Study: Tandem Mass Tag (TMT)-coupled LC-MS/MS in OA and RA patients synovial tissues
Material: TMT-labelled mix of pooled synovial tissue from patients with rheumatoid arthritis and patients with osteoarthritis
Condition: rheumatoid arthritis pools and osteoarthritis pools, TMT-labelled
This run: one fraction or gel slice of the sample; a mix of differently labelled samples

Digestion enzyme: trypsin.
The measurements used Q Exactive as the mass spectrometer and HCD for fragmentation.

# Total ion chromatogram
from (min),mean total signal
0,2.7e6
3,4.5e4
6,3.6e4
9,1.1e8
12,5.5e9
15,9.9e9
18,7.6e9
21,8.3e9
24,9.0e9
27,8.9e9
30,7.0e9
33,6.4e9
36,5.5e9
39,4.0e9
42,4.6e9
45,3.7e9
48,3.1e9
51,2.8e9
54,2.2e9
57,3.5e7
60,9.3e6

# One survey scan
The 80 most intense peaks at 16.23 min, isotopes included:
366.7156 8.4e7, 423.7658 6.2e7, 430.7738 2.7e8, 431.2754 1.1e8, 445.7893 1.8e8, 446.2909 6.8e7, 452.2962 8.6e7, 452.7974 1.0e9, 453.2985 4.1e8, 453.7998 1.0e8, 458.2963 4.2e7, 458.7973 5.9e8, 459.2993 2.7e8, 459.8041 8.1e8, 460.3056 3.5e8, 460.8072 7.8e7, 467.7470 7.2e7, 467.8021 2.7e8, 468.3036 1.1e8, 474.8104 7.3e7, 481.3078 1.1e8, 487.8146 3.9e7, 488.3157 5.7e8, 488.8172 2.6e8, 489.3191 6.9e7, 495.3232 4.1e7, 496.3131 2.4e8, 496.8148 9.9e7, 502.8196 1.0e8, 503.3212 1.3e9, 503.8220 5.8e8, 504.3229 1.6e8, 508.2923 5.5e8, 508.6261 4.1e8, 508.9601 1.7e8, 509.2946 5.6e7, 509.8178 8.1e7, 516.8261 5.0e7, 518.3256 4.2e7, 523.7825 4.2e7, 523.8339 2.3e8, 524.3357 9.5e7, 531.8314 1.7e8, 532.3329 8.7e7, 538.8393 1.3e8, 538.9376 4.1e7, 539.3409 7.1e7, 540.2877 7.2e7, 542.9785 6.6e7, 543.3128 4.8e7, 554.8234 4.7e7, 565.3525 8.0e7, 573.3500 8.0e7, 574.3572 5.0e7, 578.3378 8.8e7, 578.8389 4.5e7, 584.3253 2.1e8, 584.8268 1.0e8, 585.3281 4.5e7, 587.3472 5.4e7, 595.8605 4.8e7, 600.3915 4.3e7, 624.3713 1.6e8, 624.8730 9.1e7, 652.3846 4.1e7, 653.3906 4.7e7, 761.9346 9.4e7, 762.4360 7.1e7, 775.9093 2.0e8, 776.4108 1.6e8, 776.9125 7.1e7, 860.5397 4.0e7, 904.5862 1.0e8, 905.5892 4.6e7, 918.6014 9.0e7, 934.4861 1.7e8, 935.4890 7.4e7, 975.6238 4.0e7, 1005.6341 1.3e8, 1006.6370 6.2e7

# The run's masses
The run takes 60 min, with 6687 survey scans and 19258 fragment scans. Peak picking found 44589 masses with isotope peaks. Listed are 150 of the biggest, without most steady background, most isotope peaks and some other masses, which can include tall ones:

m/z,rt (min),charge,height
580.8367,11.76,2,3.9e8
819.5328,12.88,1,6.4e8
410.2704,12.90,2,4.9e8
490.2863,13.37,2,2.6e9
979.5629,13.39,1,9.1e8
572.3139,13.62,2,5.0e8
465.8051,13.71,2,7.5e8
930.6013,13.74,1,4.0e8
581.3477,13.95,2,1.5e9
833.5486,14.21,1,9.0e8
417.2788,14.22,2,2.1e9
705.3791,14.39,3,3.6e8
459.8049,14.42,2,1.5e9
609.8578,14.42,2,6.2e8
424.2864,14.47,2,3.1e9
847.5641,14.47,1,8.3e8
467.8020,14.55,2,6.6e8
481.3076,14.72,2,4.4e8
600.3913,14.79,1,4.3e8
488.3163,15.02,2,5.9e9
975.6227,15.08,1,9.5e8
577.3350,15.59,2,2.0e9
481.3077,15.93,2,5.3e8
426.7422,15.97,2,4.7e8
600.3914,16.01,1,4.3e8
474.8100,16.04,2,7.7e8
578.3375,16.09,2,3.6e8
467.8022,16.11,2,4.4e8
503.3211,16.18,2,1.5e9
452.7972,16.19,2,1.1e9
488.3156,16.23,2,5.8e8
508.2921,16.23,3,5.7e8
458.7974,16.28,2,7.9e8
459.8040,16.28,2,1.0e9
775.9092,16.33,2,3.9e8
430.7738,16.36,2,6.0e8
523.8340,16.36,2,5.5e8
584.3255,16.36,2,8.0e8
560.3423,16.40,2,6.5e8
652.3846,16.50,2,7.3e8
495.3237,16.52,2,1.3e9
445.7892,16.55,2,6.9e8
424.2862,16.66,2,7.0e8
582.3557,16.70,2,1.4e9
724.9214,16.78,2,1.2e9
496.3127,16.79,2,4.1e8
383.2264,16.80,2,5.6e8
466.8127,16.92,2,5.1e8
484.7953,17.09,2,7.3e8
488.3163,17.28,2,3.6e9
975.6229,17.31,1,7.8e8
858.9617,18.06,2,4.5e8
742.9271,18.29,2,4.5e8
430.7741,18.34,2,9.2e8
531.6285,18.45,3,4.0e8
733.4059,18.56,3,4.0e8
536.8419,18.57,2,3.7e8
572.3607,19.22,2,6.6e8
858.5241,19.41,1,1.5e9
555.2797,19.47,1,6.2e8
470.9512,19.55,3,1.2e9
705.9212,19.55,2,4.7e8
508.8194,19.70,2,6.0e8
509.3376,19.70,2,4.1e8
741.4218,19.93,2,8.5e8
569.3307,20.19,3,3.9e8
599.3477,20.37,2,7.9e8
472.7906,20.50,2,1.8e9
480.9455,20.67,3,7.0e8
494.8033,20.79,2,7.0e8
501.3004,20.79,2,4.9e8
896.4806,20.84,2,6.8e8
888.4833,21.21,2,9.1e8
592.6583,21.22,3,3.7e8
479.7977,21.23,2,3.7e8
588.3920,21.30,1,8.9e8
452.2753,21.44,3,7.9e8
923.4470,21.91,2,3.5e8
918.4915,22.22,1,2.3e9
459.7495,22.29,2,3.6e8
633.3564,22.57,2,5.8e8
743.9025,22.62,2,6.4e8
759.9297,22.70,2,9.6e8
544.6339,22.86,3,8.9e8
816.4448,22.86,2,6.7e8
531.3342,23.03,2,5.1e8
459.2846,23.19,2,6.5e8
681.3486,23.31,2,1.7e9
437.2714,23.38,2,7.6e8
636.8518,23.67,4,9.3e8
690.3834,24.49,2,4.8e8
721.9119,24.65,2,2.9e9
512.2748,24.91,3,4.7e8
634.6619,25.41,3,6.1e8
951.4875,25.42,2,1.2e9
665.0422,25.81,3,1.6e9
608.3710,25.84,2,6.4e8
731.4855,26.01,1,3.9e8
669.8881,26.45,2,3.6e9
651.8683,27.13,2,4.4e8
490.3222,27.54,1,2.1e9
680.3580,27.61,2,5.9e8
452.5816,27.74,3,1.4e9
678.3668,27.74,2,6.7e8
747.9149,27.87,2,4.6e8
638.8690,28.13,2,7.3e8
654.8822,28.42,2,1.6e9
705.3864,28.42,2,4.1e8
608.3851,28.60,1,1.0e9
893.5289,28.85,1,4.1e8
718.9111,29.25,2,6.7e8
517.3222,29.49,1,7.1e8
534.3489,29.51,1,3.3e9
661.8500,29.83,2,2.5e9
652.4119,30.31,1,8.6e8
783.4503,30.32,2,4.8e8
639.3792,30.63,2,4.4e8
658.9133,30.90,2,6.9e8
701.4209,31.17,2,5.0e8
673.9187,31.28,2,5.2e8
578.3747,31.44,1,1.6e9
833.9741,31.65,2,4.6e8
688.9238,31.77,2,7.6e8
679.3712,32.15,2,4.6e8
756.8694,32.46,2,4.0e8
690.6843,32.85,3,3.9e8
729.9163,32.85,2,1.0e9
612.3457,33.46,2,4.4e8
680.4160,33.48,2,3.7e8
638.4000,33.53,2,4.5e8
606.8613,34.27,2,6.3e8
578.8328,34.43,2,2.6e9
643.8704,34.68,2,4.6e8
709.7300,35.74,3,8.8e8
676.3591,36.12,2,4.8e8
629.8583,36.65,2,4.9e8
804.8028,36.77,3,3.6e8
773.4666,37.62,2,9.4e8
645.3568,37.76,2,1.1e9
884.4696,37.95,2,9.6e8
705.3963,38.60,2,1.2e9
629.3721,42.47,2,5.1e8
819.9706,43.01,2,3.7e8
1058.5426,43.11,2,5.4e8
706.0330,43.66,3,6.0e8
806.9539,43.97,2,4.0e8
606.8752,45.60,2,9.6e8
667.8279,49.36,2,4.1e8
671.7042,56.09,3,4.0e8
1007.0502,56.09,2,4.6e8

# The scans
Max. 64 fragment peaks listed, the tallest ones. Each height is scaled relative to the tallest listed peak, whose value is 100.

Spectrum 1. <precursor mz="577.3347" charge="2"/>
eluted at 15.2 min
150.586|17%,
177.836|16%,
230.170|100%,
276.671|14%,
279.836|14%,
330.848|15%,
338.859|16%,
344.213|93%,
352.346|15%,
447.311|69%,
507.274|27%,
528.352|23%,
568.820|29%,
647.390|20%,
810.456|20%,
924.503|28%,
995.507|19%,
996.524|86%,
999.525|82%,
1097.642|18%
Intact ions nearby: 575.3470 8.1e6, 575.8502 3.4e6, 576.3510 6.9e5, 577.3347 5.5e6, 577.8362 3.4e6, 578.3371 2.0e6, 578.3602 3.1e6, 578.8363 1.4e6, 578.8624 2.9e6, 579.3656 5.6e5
Putative peptide: (tmt)-GGYAAEK(tmt)
How sure: 0.80
Protein: Dynein axonemal assembly factor 1 (DNAAF1, Q8NEP3), if the peptide is right
Identified fragments: 230.170: intact tag | 344.213: b2 | 507.274: b3 | 568.820: precursor-NH3++ | 647.390: y4 | 810.456: y5

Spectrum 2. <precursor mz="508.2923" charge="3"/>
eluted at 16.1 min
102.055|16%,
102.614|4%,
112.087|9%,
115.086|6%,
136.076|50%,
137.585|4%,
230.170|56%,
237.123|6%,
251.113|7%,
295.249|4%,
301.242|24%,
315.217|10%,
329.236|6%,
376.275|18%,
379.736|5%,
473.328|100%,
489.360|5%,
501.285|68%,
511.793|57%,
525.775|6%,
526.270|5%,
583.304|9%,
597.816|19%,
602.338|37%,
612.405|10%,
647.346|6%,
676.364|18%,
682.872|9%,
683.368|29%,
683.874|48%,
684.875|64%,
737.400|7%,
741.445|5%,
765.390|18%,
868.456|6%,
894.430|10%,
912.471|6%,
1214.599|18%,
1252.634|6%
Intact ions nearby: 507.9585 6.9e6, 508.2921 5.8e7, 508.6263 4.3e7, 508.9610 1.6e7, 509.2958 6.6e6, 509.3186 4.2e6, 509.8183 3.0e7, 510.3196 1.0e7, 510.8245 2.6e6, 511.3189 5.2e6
Putative peptide: (tmt)-VGDTYERPK(tmt)
How sure: 0.99
Protein: Fibronectin (FN1, P02751)
Identified fragments: 102.055: imm. E | 112.087: imm. R-NH3 | 136.076: imm. Y | 230.170: intact tag | 301.242: a1 | 315.217: y3++ | 329.236: b1 | 376.275: y1 | 379.736: y4++ | 473.328: y2 | 501.285: b3 | 511.793: y6++ | 525.775: b7++ | 597.816: y8++ | 602.338: b4 | 612.405: y3-NH3 | 737.400: a5 | 741.445: y4-NH3 | 765.390: b5 | 894.430: b6

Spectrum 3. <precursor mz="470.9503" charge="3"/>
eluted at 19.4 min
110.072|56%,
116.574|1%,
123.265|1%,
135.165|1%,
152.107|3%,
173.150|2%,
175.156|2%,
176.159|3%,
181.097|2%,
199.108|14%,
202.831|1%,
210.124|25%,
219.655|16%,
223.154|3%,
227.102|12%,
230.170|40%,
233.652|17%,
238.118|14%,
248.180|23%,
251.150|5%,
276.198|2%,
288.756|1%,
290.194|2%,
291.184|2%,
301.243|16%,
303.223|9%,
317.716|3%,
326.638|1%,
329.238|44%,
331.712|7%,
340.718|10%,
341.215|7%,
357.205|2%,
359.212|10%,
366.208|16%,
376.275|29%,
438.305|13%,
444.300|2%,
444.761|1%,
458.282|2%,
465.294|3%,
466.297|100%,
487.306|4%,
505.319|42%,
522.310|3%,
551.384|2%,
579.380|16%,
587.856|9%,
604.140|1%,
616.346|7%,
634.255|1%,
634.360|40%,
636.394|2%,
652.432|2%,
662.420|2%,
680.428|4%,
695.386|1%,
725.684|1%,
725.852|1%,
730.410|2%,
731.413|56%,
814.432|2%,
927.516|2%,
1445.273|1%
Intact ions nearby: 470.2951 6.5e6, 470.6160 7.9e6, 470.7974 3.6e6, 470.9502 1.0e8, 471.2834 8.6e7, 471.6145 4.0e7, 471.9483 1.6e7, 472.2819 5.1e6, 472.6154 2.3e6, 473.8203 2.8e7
Putative peptide: (tmt)-VHLTPEEK(tmt)
How sure: 0.99
Protein: Hemoglobin subunit beta (HBB, P68871) (or a close relative)
Identified fragments: 110.072: imm. H | 181.097: int. TP-H2O | 199.108: int. TP | 223.154: int. HL-CO | 227.102: int. PE | 230.170: intact tag | 233.652: b2++ | 251.150: int. HL | 290.194: b3++ | 301.243: a1 | 329.238: b1 | 331.712: b4-H2O++ | 340.718: b4++ | 357.205: y4-H2O++ | 366.208: y4++ | 376.275: y1 | 438.305: a2 | 444.761: b6-H2O++ | 466.297: b2 | 487.306: y2-H2O | 505.319: y2 | 551.384: a3 | 579.380: b3 | 616.346: y3-H2O | 634.360: y3 | 652.432: a4 | 662.420: b4-H2O | 680.428: b4 | 731.413: y4

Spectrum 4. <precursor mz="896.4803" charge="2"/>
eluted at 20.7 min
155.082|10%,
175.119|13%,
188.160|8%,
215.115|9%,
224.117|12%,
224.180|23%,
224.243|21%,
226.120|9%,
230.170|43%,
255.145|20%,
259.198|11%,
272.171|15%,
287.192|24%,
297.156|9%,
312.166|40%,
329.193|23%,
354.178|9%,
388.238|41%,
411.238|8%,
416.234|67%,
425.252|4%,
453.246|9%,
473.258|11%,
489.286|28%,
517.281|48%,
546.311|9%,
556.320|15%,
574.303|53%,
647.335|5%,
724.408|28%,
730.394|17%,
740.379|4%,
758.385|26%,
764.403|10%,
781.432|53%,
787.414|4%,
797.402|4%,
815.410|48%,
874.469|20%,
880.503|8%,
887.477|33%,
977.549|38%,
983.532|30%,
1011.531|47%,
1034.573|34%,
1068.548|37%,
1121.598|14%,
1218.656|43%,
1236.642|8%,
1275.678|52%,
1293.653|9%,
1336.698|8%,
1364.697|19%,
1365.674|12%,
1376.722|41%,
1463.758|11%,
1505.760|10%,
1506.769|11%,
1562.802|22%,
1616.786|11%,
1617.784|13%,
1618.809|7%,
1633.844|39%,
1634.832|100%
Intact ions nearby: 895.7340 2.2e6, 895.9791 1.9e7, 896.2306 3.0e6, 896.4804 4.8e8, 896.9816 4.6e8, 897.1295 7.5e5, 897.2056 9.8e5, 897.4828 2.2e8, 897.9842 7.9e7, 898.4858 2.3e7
Putative peptide: (tmt)-GETGPSGPVGPAGAVGPR
How sure: 0.99
Protein: Collagen alpha-2(I) chain (COL1A2, P08123)
Identified fragments: 155.082: int. GP | 175.119: y1 | 226.120: int. GPA | 230.170: intact tag | 255.145: y2-NH3 | 259.198: a1 | 272.171: y2 | 287.192: b1 | 297.156: int. PAGA | 312.166: y3-NH3 | 329.193: y3 | 388.238: a2 | 411.238: y4-NH3 | 416.234: b2 | 453.246: int. PAGAVG | 517.281: b3 | 546.311: a4 | 556.320: y6 | 574.303: b4 | 724.408: y8 | 730.394: a6 | 740.379: b6-H2O | 758.385: b6 | 764.403: y9-NH3 | 781.432: y9 | 787.414: a7 | 797.402: b7-H2O | 815.410: b7 | 880.503: y10 | 887.477: precursor-H2O++ | 977.549: y11 | 983.532: a9 | 1011.531: b9 | 1034.573: y12 | 1068.548: b10 | 1121.598: y13 | 1218.656: y14 | 1236.642: b12 | 1275.678: y15 | 1293.653: b13 | 1336.698: a14 | 1364.697: b14 | 1376.722: y16 | 1463.758: b15 | 1505.760: y17 | 1506.769: y17 13C

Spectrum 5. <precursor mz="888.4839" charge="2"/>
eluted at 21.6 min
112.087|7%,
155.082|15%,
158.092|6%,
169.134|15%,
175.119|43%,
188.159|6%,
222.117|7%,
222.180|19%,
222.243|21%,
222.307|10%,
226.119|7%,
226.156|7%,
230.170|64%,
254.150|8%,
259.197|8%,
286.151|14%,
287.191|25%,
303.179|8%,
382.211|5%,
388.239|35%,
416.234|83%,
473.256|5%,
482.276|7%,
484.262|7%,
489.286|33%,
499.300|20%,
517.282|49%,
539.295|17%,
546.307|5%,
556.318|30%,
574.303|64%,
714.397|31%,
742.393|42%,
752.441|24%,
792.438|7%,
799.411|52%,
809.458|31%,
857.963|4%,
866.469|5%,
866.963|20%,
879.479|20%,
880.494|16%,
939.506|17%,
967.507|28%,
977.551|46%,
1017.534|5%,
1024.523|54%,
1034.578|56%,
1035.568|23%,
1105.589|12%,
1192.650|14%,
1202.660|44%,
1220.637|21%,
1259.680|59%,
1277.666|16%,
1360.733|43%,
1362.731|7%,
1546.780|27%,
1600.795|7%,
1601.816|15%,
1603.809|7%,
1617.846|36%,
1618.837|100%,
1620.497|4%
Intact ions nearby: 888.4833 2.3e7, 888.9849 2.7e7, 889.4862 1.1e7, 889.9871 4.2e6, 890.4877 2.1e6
Putative peptide: (tmt)-GETGPAGPAGPVGPVGAR
How sure: 0.99
Protein: Collagen alpha-1(I) chain (COL1A1, P02452)
Identified fragments: 112.087: imm. R-NH3 | 155.082: int. GP | 158.092: y1-NH3 | 175.119: y1 | 226.119: int. GPA | 230.170: intact tag | 254.150: int. GPV | 259.197: a1 | 286.151: y3-NH3 | 287.191: b1 | 303.179: y3 | 388.239: a2 | 416.234: b2 | 482.276: y5-NH3 | 489.286: y11++ | 499.300: y5 | 517.282: b3 | 539.295: y6-NH3 | 546.307: a4 | 556.318: y6 | 574.303: b4 | 714.397: a6 | 742.393: b6 | 752.441: y8 | 792.438: y9-NH3 | 799.411: b7 | 809.458: y9 | 879.479: precursor-H2O++ | 880.494: y10 | 939.506: a9 | 967.507: b9 | 977.551: y11 | 1017.534: y12-NH3 | 1024.523: b10 | 1034.578: y12 | 1192.650: a12 | 1202.660: y14 | 1220.637: b12 | 1259.680: y15 | 1277.666: b13 | 1360.733: y16

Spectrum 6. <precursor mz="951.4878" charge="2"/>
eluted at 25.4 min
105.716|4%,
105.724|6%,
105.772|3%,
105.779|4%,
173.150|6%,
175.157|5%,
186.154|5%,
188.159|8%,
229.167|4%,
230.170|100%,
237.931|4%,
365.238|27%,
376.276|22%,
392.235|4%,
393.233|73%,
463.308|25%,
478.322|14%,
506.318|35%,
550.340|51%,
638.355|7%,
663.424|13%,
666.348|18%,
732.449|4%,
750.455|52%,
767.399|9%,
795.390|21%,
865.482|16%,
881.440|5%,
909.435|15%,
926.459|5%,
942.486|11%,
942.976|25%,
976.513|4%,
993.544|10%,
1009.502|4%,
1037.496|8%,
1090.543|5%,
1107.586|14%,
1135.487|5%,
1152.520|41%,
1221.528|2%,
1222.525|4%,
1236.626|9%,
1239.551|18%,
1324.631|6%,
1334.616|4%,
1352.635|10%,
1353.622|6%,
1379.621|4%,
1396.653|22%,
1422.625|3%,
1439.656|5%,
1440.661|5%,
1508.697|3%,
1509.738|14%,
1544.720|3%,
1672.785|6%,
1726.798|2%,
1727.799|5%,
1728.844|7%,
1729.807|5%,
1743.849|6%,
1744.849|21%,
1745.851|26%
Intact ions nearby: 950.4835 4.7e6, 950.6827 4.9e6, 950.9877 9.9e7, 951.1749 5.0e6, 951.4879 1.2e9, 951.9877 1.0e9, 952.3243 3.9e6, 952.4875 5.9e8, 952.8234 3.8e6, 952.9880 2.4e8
Putative peptide: (tmt)-YIC(cam)ENQDSISSK(tmt)
How sure: 0.99
Protein: Albumin (ALB, P02768)
Identified fragments: 230.170: intact tag | 365.238: a1 | 376.276: y1 | 393.233: b1 | 463.308: y2 | 478.322: a2 | 506.318: b2 | 550.340: y3 | 638.355: a3 | 663.424: y4 | 666.348: b3 | 732.449: y5-H2O | 750.455: y5 | 767.399: a4 | 795.390: b4 | 865.482: y6 | 881.440: a5 | 909.435: b5 | 942.486: precursor-H2O++ | 942.976: precursor-NH3++ | 976.513: y7-NH3 | 993.544: y7 | 1009.502: a6 | 1037.496: b6 | 1107.586: y8 | 1135.487: b7-NH3 | 1152.520: b7 | 1222.525: b8-NH3 | 1236.626: y9 | 1239.551: b8 | 1324.631: a9 | 1334.616: b9-H2O | 1352.635: b9 | 1379.621: y10-NH3 | 1396.653: y10 | 1439.656: b10 | 1440.661: b10 13C | 1508.697: b11-H2O | 1509.738: y11

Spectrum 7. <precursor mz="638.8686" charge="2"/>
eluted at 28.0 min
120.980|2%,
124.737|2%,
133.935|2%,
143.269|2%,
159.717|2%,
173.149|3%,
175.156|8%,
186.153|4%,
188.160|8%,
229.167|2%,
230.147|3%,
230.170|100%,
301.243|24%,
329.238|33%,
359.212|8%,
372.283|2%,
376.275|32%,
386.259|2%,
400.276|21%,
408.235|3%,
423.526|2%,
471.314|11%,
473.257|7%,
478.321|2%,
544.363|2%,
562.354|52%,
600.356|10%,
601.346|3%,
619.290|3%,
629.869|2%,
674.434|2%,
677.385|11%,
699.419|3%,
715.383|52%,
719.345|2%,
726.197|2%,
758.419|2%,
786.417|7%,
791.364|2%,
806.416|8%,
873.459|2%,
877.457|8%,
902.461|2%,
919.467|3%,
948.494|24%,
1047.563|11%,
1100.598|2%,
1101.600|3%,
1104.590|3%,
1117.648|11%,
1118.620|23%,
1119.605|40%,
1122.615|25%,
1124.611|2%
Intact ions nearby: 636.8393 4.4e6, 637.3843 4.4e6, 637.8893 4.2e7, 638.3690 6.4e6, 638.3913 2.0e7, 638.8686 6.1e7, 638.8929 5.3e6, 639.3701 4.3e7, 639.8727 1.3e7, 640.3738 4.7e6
Putative peptide: (tmt)-VAAEDWK(tmt)
How sure: 0.99
Protein: Immunoglobulin heavy constant alpha 1 (IGHA1, P01876) (or a close relative)
Identified fragments: 230.170: intact tag | 301.243: a1 | 329.238: b1 | 372.283: a2 | 376.275: y1 | 400.276: b2 | 471.314: b3 | 562.354: y2 | 600.356: b4 | 629.869: precursor-H2O++ | 677.385: y3 | 715.383: b5 | 806.416: y4 | 877.457: y5 | 948.494: y6

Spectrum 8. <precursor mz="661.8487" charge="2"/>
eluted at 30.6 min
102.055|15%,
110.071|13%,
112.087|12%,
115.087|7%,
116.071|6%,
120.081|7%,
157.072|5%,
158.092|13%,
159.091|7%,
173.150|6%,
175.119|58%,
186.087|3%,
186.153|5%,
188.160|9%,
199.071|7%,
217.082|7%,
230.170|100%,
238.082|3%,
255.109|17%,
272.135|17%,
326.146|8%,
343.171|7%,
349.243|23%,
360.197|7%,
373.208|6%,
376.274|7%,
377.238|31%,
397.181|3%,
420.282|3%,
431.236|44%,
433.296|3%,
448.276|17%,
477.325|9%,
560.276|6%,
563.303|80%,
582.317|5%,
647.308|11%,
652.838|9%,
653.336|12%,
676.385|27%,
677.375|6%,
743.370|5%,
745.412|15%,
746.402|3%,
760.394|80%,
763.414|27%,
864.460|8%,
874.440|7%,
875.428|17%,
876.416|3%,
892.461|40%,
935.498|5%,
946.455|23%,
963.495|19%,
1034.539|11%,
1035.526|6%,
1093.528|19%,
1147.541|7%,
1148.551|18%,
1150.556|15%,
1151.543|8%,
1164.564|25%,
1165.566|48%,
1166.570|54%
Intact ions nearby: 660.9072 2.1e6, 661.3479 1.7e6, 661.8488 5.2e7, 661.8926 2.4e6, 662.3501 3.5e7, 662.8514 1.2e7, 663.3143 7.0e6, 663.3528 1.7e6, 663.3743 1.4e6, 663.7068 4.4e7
Putative peptide: (tmt)-FADLSEAANR
How sure: 0.99
Protein: Vimentin (VIM, P08670)
Identified fragments: 102.055: imm. E | 112.087: imm. R-NH3 | 120.081: imm. F | 158.092: y1-NH3 | 175.119: y1 | 186.087: int. AN | 199.071: int. SE-H2O | 217.082: int. SE | 230.170: intact tag | 272.135: y2-NH3 | 343.171: y3-NH3 | 349.243: a1 | 360.197: y3 | 377.238: b1 | 420.282: a2 | 431.236: y4 | 448.276: b2 | 560.276: y5 | 563.303: b3 | 647.308: y6 | 652.838: precursor-H2O++ | 653.336: precursor-NH3++ | 676.385: b4 | 743.370: y7-NH3 | 745.412: b5-H2O | 760.394: y7 | 763.414: b5 | 864.460: a6 | 874.440: b6-H2O | 875.428: y8 | 892.461: b6 | 935.498: a7 | 946.455: y9 | 963.495: b7 | 1034.539: b8

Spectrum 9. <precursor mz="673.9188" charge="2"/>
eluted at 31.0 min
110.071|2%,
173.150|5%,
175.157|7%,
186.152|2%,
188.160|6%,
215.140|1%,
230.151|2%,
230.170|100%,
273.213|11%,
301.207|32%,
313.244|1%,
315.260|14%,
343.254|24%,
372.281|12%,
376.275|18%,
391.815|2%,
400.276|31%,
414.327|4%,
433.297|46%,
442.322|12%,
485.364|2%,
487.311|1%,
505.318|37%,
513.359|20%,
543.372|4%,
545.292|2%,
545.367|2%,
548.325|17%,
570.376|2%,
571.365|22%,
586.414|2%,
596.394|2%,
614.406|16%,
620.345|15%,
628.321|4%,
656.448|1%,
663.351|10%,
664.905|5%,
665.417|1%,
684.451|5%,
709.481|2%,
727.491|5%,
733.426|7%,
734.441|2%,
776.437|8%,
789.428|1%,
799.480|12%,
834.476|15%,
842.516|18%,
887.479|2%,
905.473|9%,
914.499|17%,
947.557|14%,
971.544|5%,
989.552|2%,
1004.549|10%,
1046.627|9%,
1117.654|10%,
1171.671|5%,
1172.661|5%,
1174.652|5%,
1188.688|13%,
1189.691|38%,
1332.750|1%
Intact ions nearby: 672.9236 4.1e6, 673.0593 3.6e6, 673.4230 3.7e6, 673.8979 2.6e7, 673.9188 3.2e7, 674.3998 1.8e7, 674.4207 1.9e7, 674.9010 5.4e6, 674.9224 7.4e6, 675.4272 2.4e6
Putative peptide: (tmt)-AVLTIDEK(tmt)
How sure: 0.99
Protein: Alpha-1-antitrypsin (SERPINA1, P01009) (or a close relative)
Identified fragments: 230.170: intact tag | 273.213: a1 | 301.207: b1 | 372.281: a2 | 376.275: y1 | 400.276: b2 | 485.364: a3 | 487.311: y2-H2O | 505.318: y2 | 513.359: b3 | 586.414: a4 | 596.394: b4-H2O | 614.406: b4 | 620.345: y3 | 709.481: b5-H2O | 727.491: b5 | 733.426: y4 | 834.476: y5 | 842.516: b6 | 947.557: y6 | 1046.627: y7

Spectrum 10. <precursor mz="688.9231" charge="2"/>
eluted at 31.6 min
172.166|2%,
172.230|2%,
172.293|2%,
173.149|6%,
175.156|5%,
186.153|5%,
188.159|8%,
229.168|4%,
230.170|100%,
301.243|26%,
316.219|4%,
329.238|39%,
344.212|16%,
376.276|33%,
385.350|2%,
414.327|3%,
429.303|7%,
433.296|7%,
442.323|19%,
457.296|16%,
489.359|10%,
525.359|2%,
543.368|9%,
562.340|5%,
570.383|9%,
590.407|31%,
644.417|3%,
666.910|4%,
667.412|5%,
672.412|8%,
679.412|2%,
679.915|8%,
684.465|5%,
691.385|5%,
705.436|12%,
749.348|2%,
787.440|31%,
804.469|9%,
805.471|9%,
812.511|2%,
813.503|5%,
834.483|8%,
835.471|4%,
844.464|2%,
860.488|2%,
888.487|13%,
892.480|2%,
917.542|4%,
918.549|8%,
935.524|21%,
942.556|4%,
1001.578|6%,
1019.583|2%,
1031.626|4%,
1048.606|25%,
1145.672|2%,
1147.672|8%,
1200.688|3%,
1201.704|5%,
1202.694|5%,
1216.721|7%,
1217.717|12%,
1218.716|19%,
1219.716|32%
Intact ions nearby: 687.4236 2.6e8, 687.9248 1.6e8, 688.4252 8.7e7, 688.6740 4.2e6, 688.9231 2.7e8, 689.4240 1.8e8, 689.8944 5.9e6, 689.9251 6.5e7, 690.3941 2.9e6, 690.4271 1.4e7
Putative peptide: (tmt)-VLTEDTLK(tmt)
How sure: 0.99
Protein: Collagen alpha-3(VI) chain (COL6A3, P12111)
Identified fragments: 230.170: intact tag | 301.243: a1 | 329.238: b1 | 344.212: y4-H2O++ | 376.276: y1 | 414.327: a2 | 442.323: b2 | 489.359: y2 | 525.359: b3-H2O | 543.368: b3 | 590.407: y3 | 644.417: a4 | 672.412: b4 | 679.915: precursor-H2O++ | 705.436: y4 | 787.440: b5 | 834.483: y5 | 860.488: a6 | 888.487: b6 | 935.524: y6 | 1001.578: b7 | 1048.606: y7

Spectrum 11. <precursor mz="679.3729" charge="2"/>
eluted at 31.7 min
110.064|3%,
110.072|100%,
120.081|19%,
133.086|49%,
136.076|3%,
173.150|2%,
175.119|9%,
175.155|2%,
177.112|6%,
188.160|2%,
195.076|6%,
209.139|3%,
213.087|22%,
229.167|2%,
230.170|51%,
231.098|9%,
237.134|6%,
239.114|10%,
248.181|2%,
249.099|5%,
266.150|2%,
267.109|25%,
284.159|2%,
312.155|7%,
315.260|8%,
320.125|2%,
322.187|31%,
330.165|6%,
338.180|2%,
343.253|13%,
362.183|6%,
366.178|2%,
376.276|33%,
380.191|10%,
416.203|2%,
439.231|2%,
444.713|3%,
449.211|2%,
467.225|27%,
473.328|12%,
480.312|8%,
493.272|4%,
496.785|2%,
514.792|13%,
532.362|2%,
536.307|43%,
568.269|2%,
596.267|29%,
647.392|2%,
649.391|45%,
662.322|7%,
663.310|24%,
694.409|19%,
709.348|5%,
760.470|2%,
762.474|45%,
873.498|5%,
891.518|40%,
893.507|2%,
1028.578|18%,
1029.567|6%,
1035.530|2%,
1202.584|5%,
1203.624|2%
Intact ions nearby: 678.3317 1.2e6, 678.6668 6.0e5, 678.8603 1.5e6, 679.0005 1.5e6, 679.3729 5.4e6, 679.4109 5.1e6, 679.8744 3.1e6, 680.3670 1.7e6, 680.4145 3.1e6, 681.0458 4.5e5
Putative peptide: (ac)-STVHEILC(cam)K(tmt)
How sure: 0.99
Protein: Annexin A2 (ANXA2, P07355) (or a close relative)
Identified fragments: 110.072: imm. H | 209.139: int. VH-CO | 213.087: b2-H2O | 230.170: intact tag | 231.098: b2 | 237.134: int. VH | 239.114: int. HE-CO | 249.099: int. HE-H2O | 267.109: int. HE | 312.155: b3-H2O | 330.165: b3 | 338.180: int. TVH | 362.183: int. HEI-H2O | 366.178: int. VHE | 376.276: y1 | 380.191: int. HEI | 439.231: a4 | 449.211: b4-H2O | 467.225: b4 | 514.792: y6++ | 536.307: y2 | 568.269: a5 | 596.267: b5 | 649.391: y3 | 709.348: b6 | 762.474: y4 | 891.518: y5 | 1028.578: y6

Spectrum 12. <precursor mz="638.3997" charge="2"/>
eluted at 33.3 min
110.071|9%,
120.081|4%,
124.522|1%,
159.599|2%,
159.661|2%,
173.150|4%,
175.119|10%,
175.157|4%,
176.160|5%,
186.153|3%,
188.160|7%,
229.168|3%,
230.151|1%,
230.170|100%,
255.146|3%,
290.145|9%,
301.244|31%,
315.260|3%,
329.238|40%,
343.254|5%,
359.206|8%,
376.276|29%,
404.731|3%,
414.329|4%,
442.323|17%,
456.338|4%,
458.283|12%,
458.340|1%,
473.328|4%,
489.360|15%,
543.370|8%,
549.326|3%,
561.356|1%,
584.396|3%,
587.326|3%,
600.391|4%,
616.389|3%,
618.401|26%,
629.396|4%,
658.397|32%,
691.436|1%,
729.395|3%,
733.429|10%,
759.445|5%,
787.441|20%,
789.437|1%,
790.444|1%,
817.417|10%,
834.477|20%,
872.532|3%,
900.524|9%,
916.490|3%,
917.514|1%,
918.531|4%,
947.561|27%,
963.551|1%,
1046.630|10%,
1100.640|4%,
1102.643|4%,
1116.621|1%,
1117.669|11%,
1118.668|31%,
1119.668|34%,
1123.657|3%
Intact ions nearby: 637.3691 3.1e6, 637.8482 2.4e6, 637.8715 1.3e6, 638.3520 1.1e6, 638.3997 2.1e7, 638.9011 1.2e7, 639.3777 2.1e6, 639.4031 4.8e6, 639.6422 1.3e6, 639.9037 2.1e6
Putative peptide: (tmt)-VLTDELK(tmt)
How sure: 0.99
Protein: Transforming growth factor-beta-induced protein ig-h3 (TGFBI, Q15582)
Identified fragments: 230.170: intact tag | 301.244: a1 | 329.238: b1 | 376.276: y1 | 414.329: a2 | 442.323: b2 | 489.360: y2 | 543.370: b3 | 600.391: y3-H2O | 618.401: y3 | 629.396: precursor-H2O++ | 658.397: b4 | 733.429: y4 | 759.445: a5 | 787.441: b5 | 834.477: y5 | 872.532: a6 | 900.524: b6 | 947.561: y6

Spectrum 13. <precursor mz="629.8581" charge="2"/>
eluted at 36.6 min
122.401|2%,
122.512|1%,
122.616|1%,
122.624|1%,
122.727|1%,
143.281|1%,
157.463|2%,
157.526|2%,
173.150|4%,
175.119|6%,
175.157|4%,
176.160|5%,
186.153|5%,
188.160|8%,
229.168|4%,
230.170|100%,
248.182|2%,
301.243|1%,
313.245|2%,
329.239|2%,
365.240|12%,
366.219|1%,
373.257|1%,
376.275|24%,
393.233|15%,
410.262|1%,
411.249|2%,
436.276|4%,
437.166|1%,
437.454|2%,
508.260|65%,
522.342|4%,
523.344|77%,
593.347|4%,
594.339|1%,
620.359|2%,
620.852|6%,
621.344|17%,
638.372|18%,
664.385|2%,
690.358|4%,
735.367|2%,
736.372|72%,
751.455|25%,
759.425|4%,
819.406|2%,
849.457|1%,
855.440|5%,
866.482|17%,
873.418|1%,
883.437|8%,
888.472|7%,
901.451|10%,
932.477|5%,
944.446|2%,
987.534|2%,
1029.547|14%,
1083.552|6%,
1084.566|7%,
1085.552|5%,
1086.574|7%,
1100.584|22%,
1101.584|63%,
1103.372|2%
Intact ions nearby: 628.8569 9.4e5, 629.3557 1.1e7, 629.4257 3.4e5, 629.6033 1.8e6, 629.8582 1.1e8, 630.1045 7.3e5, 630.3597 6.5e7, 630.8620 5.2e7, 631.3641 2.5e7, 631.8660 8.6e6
Putative peptide: (tmt)-YDLVVHQR
How sure: 0.90
Protein: Zinc finger protein 544 (ZNF544, Q6NX49)
Identified fragments: 175.119: y1 | 230.170: intact tag | 365.240: a1 | 393.233: b1 | 508.260: b2 | 593.347: a3 | 620.852: precursor-H2O++ | 621.344: b3 | 638.372: y5 | 751.455: y6 | 849.457: y7-NH3 | 866.482: y7

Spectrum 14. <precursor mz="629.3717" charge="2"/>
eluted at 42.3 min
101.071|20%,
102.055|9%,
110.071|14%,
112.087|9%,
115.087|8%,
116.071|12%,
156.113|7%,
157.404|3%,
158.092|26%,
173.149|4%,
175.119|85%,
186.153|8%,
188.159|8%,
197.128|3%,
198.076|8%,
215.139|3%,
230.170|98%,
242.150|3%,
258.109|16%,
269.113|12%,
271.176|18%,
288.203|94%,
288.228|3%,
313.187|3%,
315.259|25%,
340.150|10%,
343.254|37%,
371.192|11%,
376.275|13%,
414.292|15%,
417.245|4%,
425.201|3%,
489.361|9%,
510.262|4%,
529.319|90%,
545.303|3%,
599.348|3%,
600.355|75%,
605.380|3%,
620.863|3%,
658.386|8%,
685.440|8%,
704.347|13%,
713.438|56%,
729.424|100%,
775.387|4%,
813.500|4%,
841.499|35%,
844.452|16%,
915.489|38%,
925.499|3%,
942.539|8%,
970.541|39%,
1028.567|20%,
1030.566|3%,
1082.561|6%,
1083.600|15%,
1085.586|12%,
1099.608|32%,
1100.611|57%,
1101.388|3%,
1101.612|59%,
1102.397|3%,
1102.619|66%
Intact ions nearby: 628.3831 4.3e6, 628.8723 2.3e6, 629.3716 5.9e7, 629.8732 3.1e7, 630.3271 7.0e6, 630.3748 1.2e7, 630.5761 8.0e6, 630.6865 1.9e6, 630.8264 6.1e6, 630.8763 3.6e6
Putative peptide: (tmt)-LADALQELR
How sure: 0.99
Protein: Prelamin-A/C (LMNA, P02545)
Identified fragments: 101.071: imm. Q | 102.055: imm. E | 112.087: imm. R-NH3 | 158.092: y1-NH3 | 175.119: y1 | 230.170: intact tag | 242.150: int. LQ | 258.109: int. QE | 271.176: y2-NH3 | 288.203: y2 | 313.187: int. ALQ | 315.259: a1 | 343.254: b1 | 371.192: int. LQE | 414.292: b2 | 417.245: y3 | 529.319: b3 | 545.303: y4 | 600.355: b4 | 620.863: precursor-NH3++ | 658.386: y5 | 685.440: a5 | 713.438: b5 | 729.424: y6 | 813.500: a6 | 841.499: b6 | 844.452: y7 | 915.489: y8 | 942.539: a7 | 970.541: b7

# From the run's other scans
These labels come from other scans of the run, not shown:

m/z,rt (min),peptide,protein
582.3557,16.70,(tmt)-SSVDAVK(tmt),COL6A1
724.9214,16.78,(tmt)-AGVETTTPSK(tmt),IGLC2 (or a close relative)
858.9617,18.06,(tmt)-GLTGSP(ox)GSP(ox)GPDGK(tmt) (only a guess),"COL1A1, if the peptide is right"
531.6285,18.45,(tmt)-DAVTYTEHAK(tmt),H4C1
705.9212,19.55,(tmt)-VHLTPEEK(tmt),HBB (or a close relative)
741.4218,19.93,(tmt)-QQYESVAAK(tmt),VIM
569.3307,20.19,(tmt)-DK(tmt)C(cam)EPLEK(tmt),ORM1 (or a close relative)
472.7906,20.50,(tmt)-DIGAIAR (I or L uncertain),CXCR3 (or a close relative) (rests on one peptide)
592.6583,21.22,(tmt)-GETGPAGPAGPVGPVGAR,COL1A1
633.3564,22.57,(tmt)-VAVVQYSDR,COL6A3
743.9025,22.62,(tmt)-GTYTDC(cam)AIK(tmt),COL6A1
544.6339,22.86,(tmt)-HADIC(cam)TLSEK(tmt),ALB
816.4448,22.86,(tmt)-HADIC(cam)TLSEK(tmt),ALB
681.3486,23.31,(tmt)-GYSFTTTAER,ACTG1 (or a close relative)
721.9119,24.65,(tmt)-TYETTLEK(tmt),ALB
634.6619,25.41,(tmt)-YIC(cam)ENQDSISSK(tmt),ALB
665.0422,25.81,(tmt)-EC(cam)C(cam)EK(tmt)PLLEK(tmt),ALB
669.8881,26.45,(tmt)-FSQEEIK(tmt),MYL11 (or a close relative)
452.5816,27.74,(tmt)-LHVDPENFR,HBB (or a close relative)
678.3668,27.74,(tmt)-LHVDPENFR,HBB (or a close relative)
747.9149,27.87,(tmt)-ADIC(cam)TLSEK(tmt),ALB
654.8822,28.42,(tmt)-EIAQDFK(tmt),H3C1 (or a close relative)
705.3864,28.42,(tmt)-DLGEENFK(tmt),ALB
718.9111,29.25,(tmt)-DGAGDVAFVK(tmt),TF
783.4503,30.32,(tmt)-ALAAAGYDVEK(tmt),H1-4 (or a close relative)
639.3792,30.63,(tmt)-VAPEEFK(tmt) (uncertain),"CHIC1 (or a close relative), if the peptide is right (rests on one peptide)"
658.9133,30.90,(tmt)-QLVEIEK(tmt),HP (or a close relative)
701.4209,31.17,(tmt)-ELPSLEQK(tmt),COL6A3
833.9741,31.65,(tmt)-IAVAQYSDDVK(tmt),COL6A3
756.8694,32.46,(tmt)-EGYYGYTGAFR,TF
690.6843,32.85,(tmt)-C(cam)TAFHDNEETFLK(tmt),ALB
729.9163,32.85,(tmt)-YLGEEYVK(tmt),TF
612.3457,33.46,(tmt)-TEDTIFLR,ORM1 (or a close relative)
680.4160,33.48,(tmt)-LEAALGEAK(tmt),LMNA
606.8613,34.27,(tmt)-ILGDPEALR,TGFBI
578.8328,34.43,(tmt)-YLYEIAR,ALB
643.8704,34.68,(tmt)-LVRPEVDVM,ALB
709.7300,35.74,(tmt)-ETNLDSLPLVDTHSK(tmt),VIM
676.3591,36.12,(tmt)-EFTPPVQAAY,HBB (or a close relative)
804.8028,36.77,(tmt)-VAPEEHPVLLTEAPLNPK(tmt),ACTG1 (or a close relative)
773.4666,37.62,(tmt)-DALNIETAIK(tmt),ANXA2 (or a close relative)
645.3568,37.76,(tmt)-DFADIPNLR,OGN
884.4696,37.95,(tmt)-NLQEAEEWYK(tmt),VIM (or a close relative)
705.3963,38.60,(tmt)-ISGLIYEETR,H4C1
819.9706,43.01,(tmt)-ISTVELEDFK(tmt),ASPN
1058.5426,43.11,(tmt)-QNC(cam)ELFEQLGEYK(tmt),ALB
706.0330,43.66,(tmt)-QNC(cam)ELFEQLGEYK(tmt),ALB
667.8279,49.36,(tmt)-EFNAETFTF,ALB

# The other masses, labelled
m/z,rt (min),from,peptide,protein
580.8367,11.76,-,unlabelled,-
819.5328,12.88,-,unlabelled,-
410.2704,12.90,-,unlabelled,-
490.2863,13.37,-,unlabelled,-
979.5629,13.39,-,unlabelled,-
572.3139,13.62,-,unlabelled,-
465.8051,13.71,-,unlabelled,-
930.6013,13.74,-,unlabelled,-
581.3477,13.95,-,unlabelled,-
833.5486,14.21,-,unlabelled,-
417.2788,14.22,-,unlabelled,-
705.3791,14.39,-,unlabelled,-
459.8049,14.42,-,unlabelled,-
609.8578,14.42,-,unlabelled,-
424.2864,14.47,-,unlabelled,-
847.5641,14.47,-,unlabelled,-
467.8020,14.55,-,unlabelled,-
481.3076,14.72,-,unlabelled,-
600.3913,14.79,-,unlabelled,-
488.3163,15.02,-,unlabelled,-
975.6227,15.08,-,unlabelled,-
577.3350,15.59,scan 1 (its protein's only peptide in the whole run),(tmt)-GGYAAEK(tmt) (uncertain),"DNAAF1, if the peptide is right (rests on one peptide)"
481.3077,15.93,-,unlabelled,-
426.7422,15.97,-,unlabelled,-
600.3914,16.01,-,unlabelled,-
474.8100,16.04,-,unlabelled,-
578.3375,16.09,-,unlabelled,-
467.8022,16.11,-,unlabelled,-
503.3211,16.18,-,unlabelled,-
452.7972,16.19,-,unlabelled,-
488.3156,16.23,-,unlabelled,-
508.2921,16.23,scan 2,(tmt)-VGDTYERPK(tmt),FN1
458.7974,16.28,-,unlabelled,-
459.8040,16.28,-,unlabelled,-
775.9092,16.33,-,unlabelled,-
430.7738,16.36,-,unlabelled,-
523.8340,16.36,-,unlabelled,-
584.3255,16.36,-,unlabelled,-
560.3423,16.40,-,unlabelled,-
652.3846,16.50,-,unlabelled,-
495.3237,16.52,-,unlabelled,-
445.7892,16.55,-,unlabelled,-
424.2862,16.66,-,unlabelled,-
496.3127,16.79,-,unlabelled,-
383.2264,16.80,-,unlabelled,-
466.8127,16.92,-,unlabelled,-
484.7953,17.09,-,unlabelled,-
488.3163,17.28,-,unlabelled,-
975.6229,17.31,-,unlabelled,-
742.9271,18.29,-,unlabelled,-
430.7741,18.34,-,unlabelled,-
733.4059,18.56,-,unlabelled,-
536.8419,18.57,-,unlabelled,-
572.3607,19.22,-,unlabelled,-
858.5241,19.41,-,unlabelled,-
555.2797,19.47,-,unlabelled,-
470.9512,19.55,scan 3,(tmt)-VHLTPEEK(tmt),HBB (or a close relative)
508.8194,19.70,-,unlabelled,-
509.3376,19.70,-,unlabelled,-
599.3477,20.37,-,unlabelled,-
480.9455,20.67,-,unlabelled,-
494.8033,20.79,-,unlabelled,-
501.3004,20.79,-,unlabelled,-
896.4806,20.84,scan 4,(tmt)-GETGPSGPVGPAGAVGPR,COL1A2
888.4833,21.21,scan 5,(tmt)-GETGPAGPAGPVGPVGAR,COL1A1
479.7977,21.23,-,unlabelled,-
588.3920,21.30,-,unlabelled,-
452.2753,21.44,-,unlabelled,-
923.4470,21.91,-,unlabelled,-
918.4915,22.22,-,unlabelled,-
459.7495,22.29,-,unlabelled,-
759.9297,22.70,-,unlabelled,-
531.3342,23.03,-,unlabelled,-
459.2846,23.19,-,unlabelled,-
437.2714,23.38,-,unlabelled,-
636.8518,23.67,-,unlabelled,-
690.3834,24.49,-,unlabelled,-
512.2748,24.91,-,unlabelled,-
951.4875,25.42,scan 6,(tmt)-YIC(cam)ENQDSISSK(tmt),ALB
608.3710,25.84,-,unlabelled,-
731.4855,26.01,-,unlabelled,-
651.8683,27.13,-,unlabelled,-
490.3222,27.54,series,"likely an ethoxylated polymer, one of a series 44.026 Da apart in neutral mass",-
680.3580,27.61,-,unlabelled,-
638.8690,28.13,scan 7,(tmt)-VAAEDWK(tmt),IGHA1 (or a close relative)
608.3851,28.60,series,"likely an ethoxylated polymer, one of a series 44.026 Da apart in neutral mass",-
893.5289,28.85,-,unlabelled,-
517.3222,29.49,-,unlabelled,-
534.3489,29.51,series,"likely an ethoxylated polymer, one of a series 44.026 Da apart in neutral mass",-
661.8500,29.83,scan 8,(tmt)-FADLSEAANR,VIM
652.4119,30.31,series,"likely an ethoxylated polymer, one of a series 44.026 Da apart in neutral mass",-
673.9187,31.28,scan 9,(tmt)-AVLTIDEK(tmt),SERPINA1 (or a close relative)
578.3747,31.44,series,"likely an ethoxylated polymer, one of a series 44.026 Da apart in neutral mass",-
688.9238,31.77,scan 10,(tmt)-VLTEDTLK(tmt),COL6A3
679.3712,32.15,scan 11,(ac)-STVHEILC(cam)K(tmt),ANXA2 (or a close relative)
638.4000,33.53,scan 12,(tmt)-VLTDELK(tmt),TGFBI
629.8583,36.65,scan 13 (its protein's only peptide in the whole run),(tmt)-YDLVVHQR,ZNF544 (rests on one peptide)
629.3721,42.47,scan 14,(tmt)-LADALQELR,LMNA
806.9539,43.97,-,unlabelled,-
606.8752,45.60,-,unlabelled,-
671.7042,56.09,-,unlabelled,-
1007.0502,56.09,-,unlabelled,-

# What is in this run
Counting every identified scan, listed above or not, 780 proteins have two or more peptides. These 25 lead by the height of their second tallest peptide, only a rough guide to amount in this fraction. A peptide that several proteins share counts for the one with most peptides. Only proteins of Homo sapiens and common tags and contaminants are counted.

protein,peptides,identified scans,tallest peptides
"Albumin (ALB, P02768)",44,157,2.9e9 2.6e9 1.6e9
"Hemoglobin subunit beta (HBB, P68871)",9,21,1.4e9 1.2e9 4.8e8
"Vimentin (VIM, P08670)",24,72,2.5e9 1.1e9 9.6e8
"Serotransferrin (TF, P02787)",17,27,1.0e9 6.7e8 4.0e8
"Collagen alpha-1(VI) chain (COL6A1, P12109)",26,41,1.4e9 6.4e8 1.3e8
"Collagen alpha-3(VI) chain (COL6A3, P12111)",60,161,7.6e8 5.8e8 5.0e8
"Annexin A2 (ANXA2, P07355)",12,29,9.4e8 4.6e8 2.9e8
"Collagen alpha-1(I) chain (COL1A1, P02452)",10,17,9.1e8 4.5e8 1.5e8
"Transforming growth factor-beta-induced protein ig-h3 (TGFBI, Q15582)",10,16,6.3e8 4.5e8 1.3e8
"Histone H4 (H4C1, P62805)",4,22,1.2e9 4.0e8 1.9e8
"Alpha-1-acid glycoprotein 1 (ORM1, P02763)",8,14,4.4e8 3.9e8 2.1e8
"Prelamin-A/C (LMNA, P02545)",20,33,5.1e8 3.7e8 2.3e8
"Actin, cytoplasmic 2 (ACTG1, P63261)",17,39,1.7e9 3.6e8 2.3e8
"Fibronectin (FN1, P02751)",34,66,5.7e8 3.5e8 3.1e8
"Alpha-1-antitrypsin (SERPINA1, P01009)",16,32,5.2e8 3.0e8 1.9e8
"Neuroblast differentiation-associated protein AHNAK (AHNAK, Q09666)",73,103,2.9e8 2.8e8 1.4e8
"Histone H2B type 1-J (H2BC11, P06899) (or a close relative)",5,7,4.5e8 2.7e8 2.1e7
"Decorin (DCN, P07585)",6,19,2.7e8 2.5e8 8.5e7
"Glyceraldehyde-3-phosphate dehydrogenase (GAPDH, P04406)",6,11,9.9e8 2.3e8 1.5e8
"Myosin regulatory light chain 11 (MYL11, Q96A32)",7,10,3.6e9 2.3e8 1.8e8
"Haptoglobin (HP, P00738)",9,13,6.9e8 2.2e8 9.2e7
"Collagen alpha-2(VI) chain (COL6A2, P12110)",10,16,2.8e8 2.1e8 5.5e7
"Myosin-1 (MYH1, P12882)",39,90,2.5e8 2.0e8 2.0e8
"Alpha-enolase (ENO1, P06733)",6,14,3.4e8 2.0e8 4.2e7
"Lumican (LUM, P51884)",8,29,3.5e8 1.7e8 9.6e7